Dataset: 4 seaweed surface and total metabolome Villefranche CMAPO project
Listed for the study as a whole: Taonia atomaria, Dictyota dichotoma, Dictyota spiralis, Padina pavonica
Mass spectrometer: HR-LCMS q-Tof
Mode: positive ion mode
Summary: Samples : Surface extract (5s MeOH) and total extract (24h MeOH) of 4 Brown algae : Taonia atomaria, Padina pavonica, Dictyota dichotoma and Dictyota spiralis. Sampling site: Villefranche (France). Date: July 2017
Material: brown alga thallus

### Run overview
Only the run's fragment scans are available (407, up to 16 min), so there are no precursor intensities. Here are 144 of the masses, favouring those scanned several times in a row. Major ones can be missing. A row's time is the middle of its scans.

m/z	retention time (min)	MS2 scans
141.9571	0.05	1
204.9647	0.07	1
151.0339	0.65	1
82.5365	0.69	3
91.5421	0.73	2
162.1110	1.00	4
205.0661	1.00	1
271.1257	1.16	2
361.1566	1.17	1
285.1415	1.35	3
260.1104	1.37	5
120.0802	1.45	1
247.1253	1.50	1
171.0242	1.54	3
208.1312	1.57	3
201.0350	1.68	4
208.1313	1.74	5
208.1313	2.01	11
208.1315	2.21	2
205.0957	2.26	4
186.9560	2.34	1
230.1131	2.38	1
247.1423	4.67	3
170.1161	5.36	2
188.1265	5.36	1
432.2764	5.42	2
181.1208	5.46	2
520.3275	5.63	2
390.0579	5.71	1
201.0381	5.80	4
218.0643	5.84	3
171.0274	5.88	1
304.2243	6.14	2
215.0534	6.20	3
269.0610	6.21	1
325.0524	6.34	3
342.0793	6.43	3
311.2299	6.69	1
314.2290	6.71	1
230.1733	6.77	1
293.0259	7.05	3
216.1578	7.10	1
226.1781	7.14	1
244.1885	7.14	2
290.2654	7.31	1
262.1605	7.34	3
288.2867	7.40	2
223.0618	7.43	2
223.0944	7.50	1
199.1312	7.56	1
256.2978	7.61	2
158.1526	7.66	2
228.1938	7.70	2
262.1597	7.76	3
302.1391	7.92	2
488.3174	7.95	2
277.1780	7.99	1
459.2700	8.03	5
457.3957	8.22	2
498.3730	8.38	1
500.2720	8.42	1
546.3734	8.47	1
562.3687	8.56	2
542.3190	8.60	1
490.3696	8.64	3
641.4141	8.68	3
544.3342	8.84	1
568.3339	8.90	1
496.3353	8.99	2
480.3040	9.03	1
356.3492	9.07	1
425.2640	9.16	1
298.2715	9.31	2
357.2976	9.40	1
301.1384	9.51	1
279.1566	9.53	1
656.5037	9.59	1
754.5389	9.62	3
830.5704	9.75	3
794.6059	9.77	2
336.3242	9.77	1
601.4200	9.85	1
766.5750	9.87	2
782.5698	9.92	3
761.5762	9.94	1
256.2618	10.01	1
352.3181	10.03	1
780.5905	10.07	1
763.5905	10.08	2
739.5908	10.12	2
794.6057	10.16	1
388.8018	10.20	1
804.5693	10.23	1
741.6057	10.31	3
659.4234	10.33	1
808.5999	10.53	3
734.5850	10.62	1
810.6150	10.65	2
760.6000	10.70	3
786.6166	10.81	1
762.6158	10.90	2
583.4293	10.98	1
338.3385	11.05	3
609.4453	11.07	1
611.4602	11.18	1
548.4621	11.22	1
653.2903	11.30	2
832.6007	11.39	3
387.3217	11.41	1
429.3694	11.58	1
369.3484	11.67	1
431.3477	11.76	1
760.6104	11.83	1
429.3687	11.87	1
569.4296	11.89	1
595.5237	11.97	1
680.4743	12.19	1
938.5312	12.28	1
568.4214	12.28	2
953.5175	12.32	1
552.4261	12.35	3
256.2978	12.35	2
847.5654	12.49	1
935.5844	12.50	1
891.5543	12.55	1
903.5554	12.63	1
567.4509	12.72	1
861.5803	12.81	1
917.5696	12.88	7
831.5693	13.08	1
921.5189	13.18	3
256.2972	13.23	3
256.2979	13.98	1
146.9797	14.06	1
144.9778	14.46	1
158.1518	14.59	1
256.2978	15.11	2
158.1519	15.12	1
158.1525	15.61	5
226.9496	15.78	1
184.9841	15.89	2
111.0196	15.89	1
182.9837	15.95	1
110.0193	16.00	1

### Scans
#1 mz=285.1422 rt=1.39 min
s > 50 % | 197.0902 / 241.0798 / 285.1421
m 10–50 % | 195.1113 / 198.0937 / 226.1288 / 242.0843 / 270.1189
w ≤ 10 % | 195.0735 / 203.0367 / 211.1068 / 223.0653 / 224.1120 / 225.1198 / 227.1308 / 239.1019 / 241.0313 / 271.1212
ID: [M+H]+ of C13H20N2O5. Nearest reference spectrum Palythene, CC=CNC1=C(OC)C(=NCC(=O)O)CC(O)(CO)C1; the fit is partial, so an isomer is as likely. Ambiguous: CCC=NC1=C(OC)C(=NCC(=O)O)CC(O)(CO)C1 fits too. (Organic acids and derivatives > Carboxylic acids and derivatives).
Peak assignments: 285.1421: C13H21N2O5+ (precursor); 270.1189: C12H18N2O5+•; 241.0798: C10H13N2O5+; 239.1019: C11H15N2O4+; 226.1288: C11H18N2O3+•; 197.0902: C9H13N2O3+; 195.1113: C10H15N2O2+

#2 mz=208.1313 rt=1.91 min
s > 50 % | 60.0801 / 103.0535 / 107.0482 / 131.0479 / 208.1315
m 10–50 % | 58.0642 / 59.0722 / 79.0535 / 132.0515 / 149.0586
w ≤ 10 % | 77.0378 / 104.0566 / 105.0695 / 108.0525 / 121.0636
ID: Level 3: C12H17NO2 | [M+H]+ | Phenylalanine betaine or isomer | C[N+](C)(C)C(Cc1ccccc1)C(=O)[O-]. Class: Carboxylic acids and derivatives.
Peak assignments: 208.1315: C12H18NO2+ (precursor); 131.0479: C9H7O+; 107.0482: C7H7O+; 103.0535: C8H7+; 79.0535: C6H7+; 77.0378: C6H5+; 60.0801: C3H10N+; 58.0642: C3H8N+

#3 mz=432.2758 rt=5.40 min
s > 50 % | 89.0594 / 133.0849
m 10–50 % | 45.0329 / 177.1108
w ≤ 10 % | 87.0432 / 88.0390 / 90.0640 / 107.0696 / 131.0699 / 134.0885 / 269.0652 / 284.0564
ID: [M+NH4]+ of C18H38O10, probably Nonaethylene glycol, OCCOCCOCCOCCOCCOCCOCCOCCOCCO. Class: Organooxygen compounds.
Peak assignments: 177.1108: C8H17O4+ from *CCOCCOCCOCCO; 133.0849: C6H13O3+ from *CCOCCOCCO; 89.0594: C4H9O2+ from *CCOCCO; 87.0432: C4H7O2+; 45.0329: C2H5O+
Possible structures for C18H38O10 [M+NH4]+ (probability): Nonaethylene glycol, OCCOCCOCCOCCOCCOCCOCCOCCOCCO: 79%; other: 21%

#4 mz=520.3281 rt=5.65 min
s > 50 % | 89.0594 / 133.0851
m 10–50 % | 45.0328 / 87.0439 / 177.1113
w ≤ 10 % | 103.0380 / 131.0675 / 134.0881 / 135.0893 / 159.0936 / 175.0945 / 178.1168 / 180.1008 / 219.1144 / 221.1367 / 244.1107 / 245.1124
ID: Formula C22H46O12, ion [M+NH4]+. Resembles undecaethylene glycol (OCCOCCOCCOCCOCCOCCOCCOCCOCCOCCOCCO) but not peak for peak; possibly an isomer. Compound class: Organooxygen compounds.
Peak assignments: 221.1367: C10H21O5+; 177.1113: C8H17O4+; 175.0945: C8H15O4+; 133.0851: C6H13O3+; 89.0594: C4H9O2+; 87.0439: C4H7O2+

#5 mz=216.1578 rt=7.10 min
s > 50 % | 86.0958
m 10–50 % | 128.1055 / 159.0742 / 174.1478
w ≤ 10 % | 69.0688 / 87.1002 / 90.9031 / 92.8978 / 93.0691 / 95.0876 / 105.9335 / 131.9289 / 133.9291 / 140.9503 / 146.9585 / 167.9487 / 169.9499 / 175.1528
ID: [M+H]+ of C11H21NO3; best candidate, uncertain: Ethyl 3-(N-butylacetamido)propionate, CCCCN(CCC(=O)OCC)C(C)=O. Class: Carboxylic acids and derivatives.
Peak assignments: 174.1478: C9H20NO2+; 128.1055: C7H14NO+; 93.0691: C7H9+; 86.0958: C5H12N+; 69.0688: C5H9+
Possible structures for C11H21NO3 [M+H]+ (probability): Ethyl 3-(N-butylacetamido)propionate, CCCCN(CCC(=O)OCC)C(C)=O: 56%; other: 44%

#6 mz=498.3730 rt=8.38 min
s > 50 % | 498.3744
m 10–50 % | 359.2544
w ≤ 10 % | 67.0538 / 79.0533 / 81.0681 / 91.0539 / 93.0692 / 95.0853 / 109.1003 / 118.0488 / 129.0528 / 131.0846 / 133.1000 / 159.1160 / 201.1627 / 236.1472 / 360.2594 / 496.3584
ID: [M+H]+ of LDGTS 18:2, C28H51NO6 (rule-based lipid annotation).
Peak assignments: 498.3744: C28H52NO6+ (precursor); 236.1472: C10H22NO5+; 201.1627: C15H21+; 159.1160: C12H15+; 133.1000: C10H13+; 131.0846: C10H11+; 118.0488: C4H8NO3+; 109.1003: C8H13+; 95.0853: C7H11+; 93.0692: C7H9+; 91.0539: C7H7+; 79.0533: C6H7+; 67.0538: C5H7+

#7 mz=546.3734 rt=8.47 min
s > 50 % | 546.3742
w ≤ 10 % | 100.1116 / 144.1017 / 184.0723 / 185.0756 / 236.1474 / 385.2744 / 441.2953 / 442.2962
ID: Fragments are those of a lyso-DGTS or lyso-DGTA betaine lipid. Mass fits LDGTS 22:6, C32H51NO6, as [M+H]+.
Peak assignments: 546.3742: C32H52NO6+ (precursor); 441.2953: C28H41O4+; 236.1474: C10H22NO5+; 144.1017: C7H14NO2+; 100.1116: C6H14N+

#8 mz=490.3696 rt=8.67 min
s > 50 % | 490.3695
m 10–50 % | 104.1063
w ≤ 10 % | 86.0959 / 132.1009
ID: [M+H]+ of C26H51NO7; probably LDGCC 16:0, CCCCCCCCCCCCCCCC(=O)OCC(O)COC(OCC[N+](C)(C)C)C(=O)[O-] or a near isomer.
Peak assignments: 490.3695: C26H52NO7+ (precursor); 132.1009: C6H14NO2+; 104.1063: C5H14NO+; 86.0959: C5H12N+

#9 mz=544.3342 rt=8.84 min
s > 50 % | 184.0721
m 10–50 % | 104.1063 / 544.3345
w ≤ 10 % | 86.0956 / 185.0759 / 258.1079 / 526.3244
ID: LPC 20:4, C28H50NO7P, [M+H]+; lysophosphatidylcholine by its class-specific fragments.
Peak assignments: 544.3345: C28H51NO7P+ (precursor); 526.3244: C28H49NO6P+; 184.0721: C5H15NO4P+; 104.1063: C5H14NO+; 86.0956: C5H12N+

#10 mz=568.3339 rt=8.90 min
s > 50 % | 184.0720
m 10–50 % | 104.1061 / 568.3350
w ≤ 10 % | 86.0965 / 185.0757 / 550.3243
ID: LPC 22:6, C30H50NO7P, [M+H]+; lysophosphatidylcholine by its class-specific fragments.
Peak assignments: 568.3350: C30H51NO7P+ (precursor); 184.0720: C5H15NO4P+; 104.1061: C5H14NO+; 86.0965: C5H12N+

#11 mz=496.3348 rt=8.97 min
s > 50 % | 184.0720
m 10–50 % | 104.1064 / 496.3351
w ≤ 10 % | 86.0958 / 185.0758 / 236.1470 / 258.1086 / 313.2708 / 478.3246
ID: [M+H]+ of LPC 16:0, C24H50NO7P (rule-based lipid annotation).
Peak assignments: 496.3351: C24H51NO7P+ (precursor); 478.3246: C24H49NO6P+; 313.2708: C19H37O3+; 184.0720: C5H15NO4P+; 104.1064: C5H14NO+; 86.0958: C5H12N+

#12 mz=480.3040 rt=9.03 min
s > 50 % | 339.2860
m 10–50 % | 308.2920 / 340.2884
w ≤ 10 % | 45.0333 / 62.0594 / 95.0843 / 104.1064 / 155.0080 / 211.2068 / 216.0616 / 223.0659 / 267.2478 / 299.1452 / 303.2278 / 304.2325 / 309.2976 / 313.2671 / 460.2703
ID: Lipid: LPE 18:1 (C23H46NO7P, [M+H]+).
Peak assignments: 339.2860: C21H39O3+; 308.2920: C20H38NO+; 216.0616: C5H15NO6P+; 95.0843: C7H11+; 62.0594: C2H8NO+

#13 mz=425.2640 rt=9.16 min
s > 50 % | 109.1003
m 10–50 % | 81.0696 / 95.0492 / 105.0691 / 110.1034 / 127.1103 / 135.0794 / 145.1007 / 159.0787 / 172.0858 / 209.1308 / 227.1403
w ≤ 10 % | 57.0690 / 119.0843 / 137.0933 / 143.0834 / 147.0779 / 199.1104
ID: [M+H]+ of C27H36O4; a weak lead is Apo-10a(2)-fucoxanthinal, CC(C=CC=O)=CC=CC=C(C)C=CC=C(C)C(=O)CC12OC1(C)CC(O)CC2(C)C or something close to it. Class: Prenol lipids.
Peak assignments: 209.1308: C16H17+; 199.1104: C14H15O+; 159.0787: C11H11O+; 145.1007: C11H13+; 135.0794: C9H11O+; 127.1103: C8H15O+; 119.0843: C9H11+; 109.1003: C8H13+; 105.0691: C8H9+; 95.0492: C6H7O+; 81.0696: C6H9+; 57.0690: C4H9+
Possible structures for C27H36O4 [M+H]+ (probability): Apo-10a(2)-fucoxanthinal, CC(C=CC=O)=CC=CC=C(C)C=CC=C(C)C(=O)CC12OC1(C)CC(O)CC2(C)C: 40%; CC(C=CC=O)=CC=CC=C(C)C=CC=C(C)C(=O)CC(=O)C1(C)CC(O)CC1(C)C (in silico): 5%; other: 55%

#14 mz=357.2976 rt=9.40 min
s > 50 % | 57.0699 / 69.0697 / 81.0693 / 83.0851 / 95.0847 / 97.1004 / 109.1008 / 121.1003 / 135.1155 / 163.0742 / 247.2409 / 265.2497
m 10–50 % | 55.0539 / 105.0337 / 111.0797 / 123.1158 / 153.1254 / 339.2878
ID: [M+H]+ of MG 18:1, C21H40O4.
Peak assignments: 339.2878: C21H39O3+; 265.2497: C18H33O+; 247.2409: C18H31+; 135.1155: C10H15+; 123.1158: C9H15+; 121.1003: C9H13+; 111.0797: C7H11O+; 109.1008: C8H13+; 105.0337: C7H5O+; 97.1004: C7H13+; 95.0847: C7H11+; 83.0851: C6H11+; 81.0693: C6H9+; 69.0697: C5H9+; 57.0699: C4H9+; 55.0539: C4H7+

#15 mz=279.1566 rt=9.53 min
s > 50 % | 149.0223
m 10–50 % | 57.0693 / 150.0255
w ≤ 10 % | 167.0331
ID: [M+H]+ of C16H22O4; a weak lead is Dibutyl phthalate, CCCCOC(=O)c1ccccc1C(=O)OCCCC or something close to it. Class: Benzene and substituted derivatives.
Peak assignments: 167.0331: C8H7O4+; 149.0223: C8H5O3+; 57.0693: C4H9+

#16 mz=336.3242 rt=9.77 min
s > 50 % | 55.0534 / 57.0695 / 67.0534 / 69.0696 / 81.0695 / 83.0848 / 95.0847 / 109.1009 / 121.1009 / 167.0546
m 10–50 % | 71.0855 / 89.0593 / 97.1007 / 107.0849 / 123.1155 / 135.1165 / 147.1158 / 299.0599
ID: A weak lead: FA 22:2 amide, C22H41NO, [M+H]+. A better scan would help confirm this.
Peak assignments: 147.1158: C11H15+; 135.1165: C10H15+; 123.1155: C9H15+; 121.1009: C9H13+; 109.1009: C8H13+; 107.0849: C8H11+; 97.1007: C7H13+; 95.0847: C7H11+; 83.0848: C6H11+; 81.0695: C6H9+; 71.0855: C5H11+; 69.0696: C5H9+; 67.0534: C5H7+; 57.0695: C4H9+; 55.0534: C4H7+

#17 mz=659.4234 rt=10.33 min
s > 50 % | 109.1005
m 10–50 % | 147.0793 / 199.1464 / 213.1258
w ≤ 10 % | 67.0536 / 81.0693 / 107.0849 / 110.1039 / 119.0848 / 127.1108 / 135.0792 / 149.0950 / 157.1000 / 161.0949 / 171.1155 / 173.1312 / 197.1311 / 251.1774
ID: [M+H]+ of C42H58O6, probably Fucoxanthin, CC(=O)OC1CC(C)(C)C(=C=CC(C)=CC=CC(C)=CC=CC=C(C)C=CC=C(C)C(=O)CC23OC2(C)CC(O)CC3(C)C)C(C)(O)C1. Class: Prenol lipids.
Peak assignments: 251.1774: C19H23+; 213.1258: C15H17O+; 199.1464: C15H19+; 197.1311: C15H17+; 173.1312: C13H17+; 171.1155: C13H15+; 161.0949: C11H13O+; 157.1000: C12H13+; 149.0950: C10H13O+; 147.0793: C10H11O+; 135.0792: C9H11O+; 127.1108: C8H15O+; 119.0848: C9H11+; 109.1005: C8H13+; 107.0849: C8H11+; 81.0693: C6H9+; 67.0536: C5H7+
Possible structures for C42H58O6 [M+H]+ (probability): Fucoxanthin, CC(=O)OC1CC(C)(C)C(=C=CC(C)=CC=CC(C)=CC=CC=C(C)C=CC=C(C)C(=O)CC23OC2(C)CC(O)CC3(C)C)C(C)(O)C1: 85%; other: 15%

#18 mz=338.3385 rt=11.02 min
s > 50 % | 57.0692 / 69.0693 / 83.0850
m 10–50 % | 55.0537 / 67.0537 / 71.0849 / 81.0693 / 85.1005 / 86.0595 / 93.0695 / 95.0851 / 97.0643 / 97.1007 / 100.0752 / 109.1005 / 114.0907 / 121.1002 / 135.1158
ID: C22H43NO, seen as [M+H]+: FA 22:1 amide. (fatty acid amide).
Peak assignments: 135.1158: C10H15+; 121.1002: C9H13+; 114.0907: C6H12NO+; 109.1005: C8H13+; 100.0752: C5H10NO+; 97.1007: C7H13+; 97.0643: C6H9O+; 95.0851: C7H11+; 93.0695: C7H9+; 86.0595: C4H8NO+; 85.1005: C6H13+; 83.0850: C6H11+; 81.0693: C6H9+; 71.0849: C5H11+; 69.0693: C5H9+; 67.0537: C5H7+; 57.0692: C4H9+; 55.0537: C4H7+

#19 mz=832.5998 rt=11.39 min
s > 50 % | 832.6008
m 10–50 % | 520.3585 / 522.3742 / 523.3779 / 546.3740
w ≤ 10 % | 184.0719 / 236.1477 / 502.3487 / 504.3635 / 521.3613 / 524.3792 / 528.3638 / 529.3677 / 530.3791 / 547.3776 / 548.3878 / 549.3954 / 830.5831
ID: DGTS or DGTA betaine lipid; DGTS 42:10; C52H81NO7; [M+H]+.
Peak assignments: 832.6008: C52H82NO7+ (precursor); 546.3740: C32H52NO6+; 530.3791: C32H52NO5+; 528.3638: C32H50NO5+; 522.3742: C30H52NO6+; 520.3585: C30H50NO6+; 504.3635: C30H50NO5+; 502.3487: C30H48NO5+; 236.1477: C10H22NO5+

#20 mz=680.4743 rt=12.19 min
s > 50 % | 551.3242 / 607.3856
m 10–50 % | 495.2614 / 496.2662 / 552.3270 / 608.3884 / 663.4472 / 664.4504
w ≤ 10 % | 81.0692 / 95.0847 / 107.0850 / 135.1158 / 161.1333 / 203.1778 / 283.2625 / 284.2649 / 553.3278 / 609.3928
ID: [M+NH4]+ of C42H63O4P; a weak lead is Tris(2,4-di-tert-butylphenyl)phosphate, CC(C)(C)c1ccc(OP(=O)(Oc2ccc(C(C)(C)C)cc2C(C)(C)C)Oc2ccc(C(C)(C)C)cc2C(C)(C)C)c(C(C)(C)C)c1 or something close to it. Class: Organic phosphoric acids and derivatives.
Peak assignments: 663.4472: C42H64O4P+; 607.3856: C38H56O4P+; 551.3242: C34H48O4P+; 495.2614: C30H40O4P+; 135.1158: C10H15+; 95.0847: C7H11+; 81.0692: C6H9+
Possible structures for C42H63O4P [M+NH4]+ (probability): Tris(2,4-di-tert-butylphenyl)phosphate, CC(C)(C)c1ccc(OP(=O)(Oc2ccc(C(C)(C)C)cc2C(C)(C)C)Oc2ccc(C(C)(C)C)cc2C(C)(C)C)c(C(C)(C)C)c1: 45%; other: 55%

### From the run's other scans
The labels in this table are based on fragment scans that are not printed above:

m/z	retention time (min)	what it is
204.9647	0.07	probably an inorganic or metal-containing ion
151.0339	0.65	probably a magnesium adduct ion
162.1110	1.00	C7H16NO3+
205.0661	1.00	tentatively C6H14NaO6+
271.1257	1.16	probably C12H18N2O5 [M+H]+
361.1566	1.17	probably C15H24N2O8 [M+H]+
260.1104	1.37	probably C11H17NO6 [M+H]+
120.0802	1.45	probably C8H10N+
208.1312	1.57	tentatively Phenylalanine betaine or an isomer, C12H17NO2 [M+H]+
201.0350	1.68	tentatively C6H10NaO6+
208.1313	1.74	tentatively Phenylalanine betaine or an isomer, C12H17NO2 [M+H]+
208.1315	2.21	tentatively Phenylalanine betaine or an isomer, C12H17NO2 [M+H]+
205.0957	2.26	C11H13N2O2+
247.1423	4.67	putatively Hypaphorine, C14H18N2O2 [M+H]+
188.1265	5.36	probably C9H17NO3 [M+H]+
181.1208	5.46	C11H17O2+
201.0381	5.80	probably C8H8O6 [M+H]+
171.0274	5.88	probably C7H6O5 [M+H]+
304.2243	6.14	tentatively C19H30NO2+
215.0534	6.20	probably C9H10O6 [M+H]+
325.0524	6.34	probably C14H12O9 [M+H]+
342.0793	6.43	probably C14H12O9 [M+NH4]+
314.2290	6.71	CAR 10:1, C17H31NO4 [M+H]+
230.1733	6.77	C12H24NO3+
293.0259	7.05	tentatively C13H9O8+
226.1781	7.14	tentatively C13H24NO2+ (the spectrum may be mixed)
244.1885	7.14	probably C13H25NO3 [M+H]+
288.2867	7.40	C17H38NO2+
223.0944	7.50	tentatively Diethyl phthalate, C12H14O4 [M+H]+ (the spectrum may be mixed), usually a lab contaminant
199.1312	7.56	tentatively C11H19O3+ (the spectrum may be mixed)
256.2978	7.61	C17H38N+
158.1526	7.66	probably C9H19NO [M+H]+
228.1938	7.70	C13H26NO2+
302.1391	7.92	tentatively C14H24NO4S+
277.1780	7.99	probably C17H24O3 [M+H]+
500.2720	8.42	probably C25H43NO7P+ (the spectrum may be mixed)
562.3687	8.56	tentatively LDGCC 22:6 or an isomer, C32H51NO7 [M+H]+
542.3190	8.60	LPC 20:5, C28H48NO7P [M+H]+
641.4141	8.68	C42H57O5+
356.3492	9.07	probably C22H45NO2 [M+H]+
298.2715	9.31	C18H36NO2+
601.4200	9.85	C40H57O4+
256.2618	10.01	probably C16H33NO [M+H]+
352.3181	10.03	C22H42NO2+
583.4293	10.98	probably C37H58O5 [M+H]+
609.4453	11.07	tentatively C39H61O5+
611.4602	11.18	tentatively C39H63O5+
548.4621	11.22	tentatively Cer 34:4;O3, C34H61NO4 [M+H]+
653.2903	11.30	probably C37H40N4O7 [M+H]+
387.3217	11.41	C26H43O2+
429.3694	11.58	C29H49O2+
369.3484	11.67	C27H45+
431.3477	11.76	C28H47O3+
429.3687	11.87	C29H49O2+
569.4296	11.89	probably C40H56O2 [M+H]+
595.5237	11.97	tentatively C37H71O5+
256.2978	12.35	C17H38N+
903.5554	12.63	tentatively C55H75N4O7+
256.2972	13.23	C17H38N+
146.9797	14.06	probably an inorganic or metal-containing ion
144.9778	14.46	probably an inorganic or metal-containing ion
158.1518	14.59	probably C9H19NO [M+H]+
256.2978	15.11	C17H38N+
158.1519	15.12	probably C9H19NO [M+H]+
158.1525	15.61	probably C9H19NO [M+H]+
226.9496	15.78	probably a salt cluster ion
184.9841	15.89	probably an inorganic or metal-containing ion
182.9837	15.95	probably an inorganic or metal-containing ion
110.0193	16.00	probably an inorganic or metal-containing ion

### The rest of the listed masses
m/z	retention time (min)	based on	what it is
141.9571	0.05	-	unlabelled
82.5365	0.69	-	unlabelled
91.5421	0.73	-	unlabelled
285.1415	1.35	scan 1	tentatively Palythene or an isomer, C13H20N2O5 [M+H]+
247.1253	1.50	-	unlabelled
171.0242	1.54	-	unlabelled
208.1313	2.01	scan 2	tentatively Phenylalanine betaine or an isomer, C12H17NO2 [M+H]+
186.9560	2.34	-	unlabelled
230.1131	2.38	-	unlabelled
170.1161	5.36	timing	probably [M+H-H2O]+ of the molecule that gives 188.1265 (C9H17NO3)
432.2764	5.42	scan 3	likely Nonaethylene glycol, C18H38O10 [M+NH4]+, usually a lab contaminant
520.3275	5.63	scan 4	tentatively undecaethylene glycol or an isomer, C22H46O12 [M+NH4]+, usually a lab contaminant
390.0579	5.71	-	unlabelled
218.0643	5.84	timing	probably [M+NH4]+ of the molecule that gives 201.0381 (C8H8O6)
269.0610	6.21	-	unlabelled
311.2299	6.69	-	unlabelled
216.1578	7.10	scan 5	tentatively Ethyl 3-(N-butylacetamido)propionate, C11H21NO3 [M+H]+
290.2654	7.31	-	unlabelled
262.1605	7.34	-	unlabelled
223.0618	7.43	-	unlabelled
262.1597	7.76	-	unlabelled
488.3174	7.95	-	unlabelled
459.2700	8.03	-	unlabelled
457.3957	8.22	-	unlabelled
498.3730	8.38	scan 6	LDGTS 18:2, C28H51NO6 [M+H]+
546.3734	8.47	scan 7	LDGTS 22:6, C32H51NO6 [M+H]+
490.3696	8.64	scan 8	likely LDGCC 16:0 or an isomer, C26H51NO7 [M+H]+
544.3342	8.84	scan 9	LPC 20:4, C28H50NO7P [M+H]+
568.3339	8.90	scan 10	LPC 22:6, C30H50NO7P [M+H]+
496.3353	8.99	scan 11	LPC 16:0, C24H50NO7P [M+H]+
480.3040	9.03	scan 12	LPE 18:1, C23H46NO7P [M+H]+
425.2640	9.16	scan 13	tentatively Apo-10a(2)-fucoxanthinal or an isomer, C27H36O4 [M+H]+
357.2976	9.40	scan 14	MG 18:1, C21H40O4 [M+H]+
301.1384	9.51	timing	probably [M+Na]+ of the molecule that gives 279.1566 (tentatively Dibutyl phthalate or an isomer), usually a lab contaminant
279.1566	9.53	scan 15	tentatively Dibutyl phthalate or an isomer, C16H22O4 [M+H]+, usually a lab contaminant
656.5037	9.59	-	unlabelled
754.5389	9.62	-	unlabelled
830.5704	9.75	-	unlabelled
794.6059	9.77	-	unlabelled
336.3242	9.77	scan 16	tentatively FA 22:2 amide, C22H41NO [M+H]+, usually a lab contaminant
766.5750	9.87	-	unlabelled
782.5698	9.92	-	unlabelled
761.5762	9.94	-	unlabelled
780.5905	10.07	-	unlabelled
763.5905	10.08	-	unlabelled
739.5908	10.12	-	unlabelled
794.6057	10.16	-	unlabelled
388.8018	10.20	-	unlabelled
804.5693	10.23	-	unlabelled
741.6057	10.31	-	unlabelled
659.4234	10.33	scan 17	likely Fucoxanthin, C42H58O6 [M+H]+
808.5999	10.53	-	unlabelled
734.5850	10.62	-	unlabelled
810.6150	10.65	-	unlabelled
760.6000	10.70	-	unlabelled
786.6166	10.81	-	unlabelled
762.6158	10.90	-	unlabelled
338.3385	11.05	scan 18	putatively FA 22:1 amide, C22H43NO [M+H]+, usually a lab contaminant
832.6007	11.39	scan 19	DGTS 42:10, C52H81NO7 [M+H]+
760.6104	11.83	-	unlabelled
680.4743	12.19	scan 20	tentatively Tris(2,4-di-tert-butylphenyl)phosphate or an isomer, C42H63O4P [M+NH4]+, usually a lab contaminant
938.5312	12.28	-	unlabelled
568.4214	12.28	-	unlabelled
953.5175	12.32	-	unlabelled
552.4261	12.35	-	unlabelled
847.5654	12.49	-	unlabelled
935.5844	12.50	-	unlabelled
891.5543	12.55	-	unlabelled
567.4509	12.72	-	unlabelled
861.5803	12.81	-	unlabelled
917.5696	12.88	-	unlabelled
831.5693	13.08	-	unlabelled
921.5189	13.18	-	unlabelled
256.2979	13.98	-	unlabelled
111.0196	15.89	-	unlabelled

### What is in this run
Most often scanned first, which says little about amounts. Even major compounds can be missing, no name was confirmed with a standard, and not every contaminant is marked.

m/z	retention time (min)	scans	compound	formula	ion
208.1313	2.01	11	tentatively Phenylalanine betaine or an isomer	C12H17NO2	[M+H]+
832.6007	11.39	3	DGTS 42:10	C52H81NO7	[M+H]+
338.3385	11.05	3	putatively FA 22:1 amide, usually a lab contaminant	C22H43NO	[M+H]+
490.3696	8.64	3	likely LDGCC 16:0 or an isomer	C26H51NO7	[M+H]+
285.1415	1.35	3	tentatively Palythene or an isomer	C13H20N2O5	[M+H]+
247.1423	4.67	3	putatively Hypaphorine	C14H18N2O2	[M+H]+
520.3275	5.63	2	tentatively undecaethylene glycol or an isomer, usually a lab contaminant	C22H46O12	[M+NH4]+
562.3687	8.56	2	tentatively LDGCC 22:6 or an isomer	C32H51NO7	[M+H]+
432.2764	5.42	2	likely Nonaethylene glycol, usually a lab contaminant	C18H38O10	[M+NH4]+
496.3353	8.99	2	LPC 16:0	C24H50NO7P	[M+H]+
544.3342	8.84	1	LPC 20:4	C28H50NO7P	[M+H]+
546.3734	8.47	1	LDGTS 22:6	C32H51NO6	[M+H]+
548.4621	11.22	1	tentatively Cer 34:4;O3	C34H61NO4	[M+H]+
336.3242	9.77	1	tentatively FA 22:2 amide, usually a lab contaminant	C22H41NO	[M+H]+
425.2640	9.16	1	tentatively Apo-10a(2)-fucoxanthinal or an isomer	C27H36O4	[M+H]+
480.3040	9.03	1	LPE 18:1	C23H46NO7P	[M+H]+
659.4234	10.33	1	likely Fucoxanthin	C42H58O6	[M+H]+
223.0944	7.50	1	tentatively Diethyl phthalate (the spectrum may be mixed), usually a lab contaminant	C12H14O4	[M+H]+
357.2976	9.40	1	MG 18:1	C21H40O4	[M+H]+
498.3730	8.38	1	LDGTS 18:2	C28H51NO6	[M+H]+
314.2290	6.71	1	CAR 10:1	C17H31NO4	[M+H]+
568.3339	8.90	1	LPC 22:6	C30H50NO7P	[M+H]+
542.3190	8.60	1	LPC 20:5	C28H48NO7P	[M+H]+
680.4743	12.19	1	tentatively Tris(2,4-di-tert-butylphenyl)phosphate or an isomer, usually a lab contaminant	C42H63O4P	[M+NH4]+
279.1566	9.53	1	tentatively Dibutyl phthalate or an isomer, usually a lab contaminant	C16H22O4	[M+H]+
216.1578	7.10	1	tentatively Ethyl 3-(N-butylacetamido)propionate	C11H21NO3	[M+H]+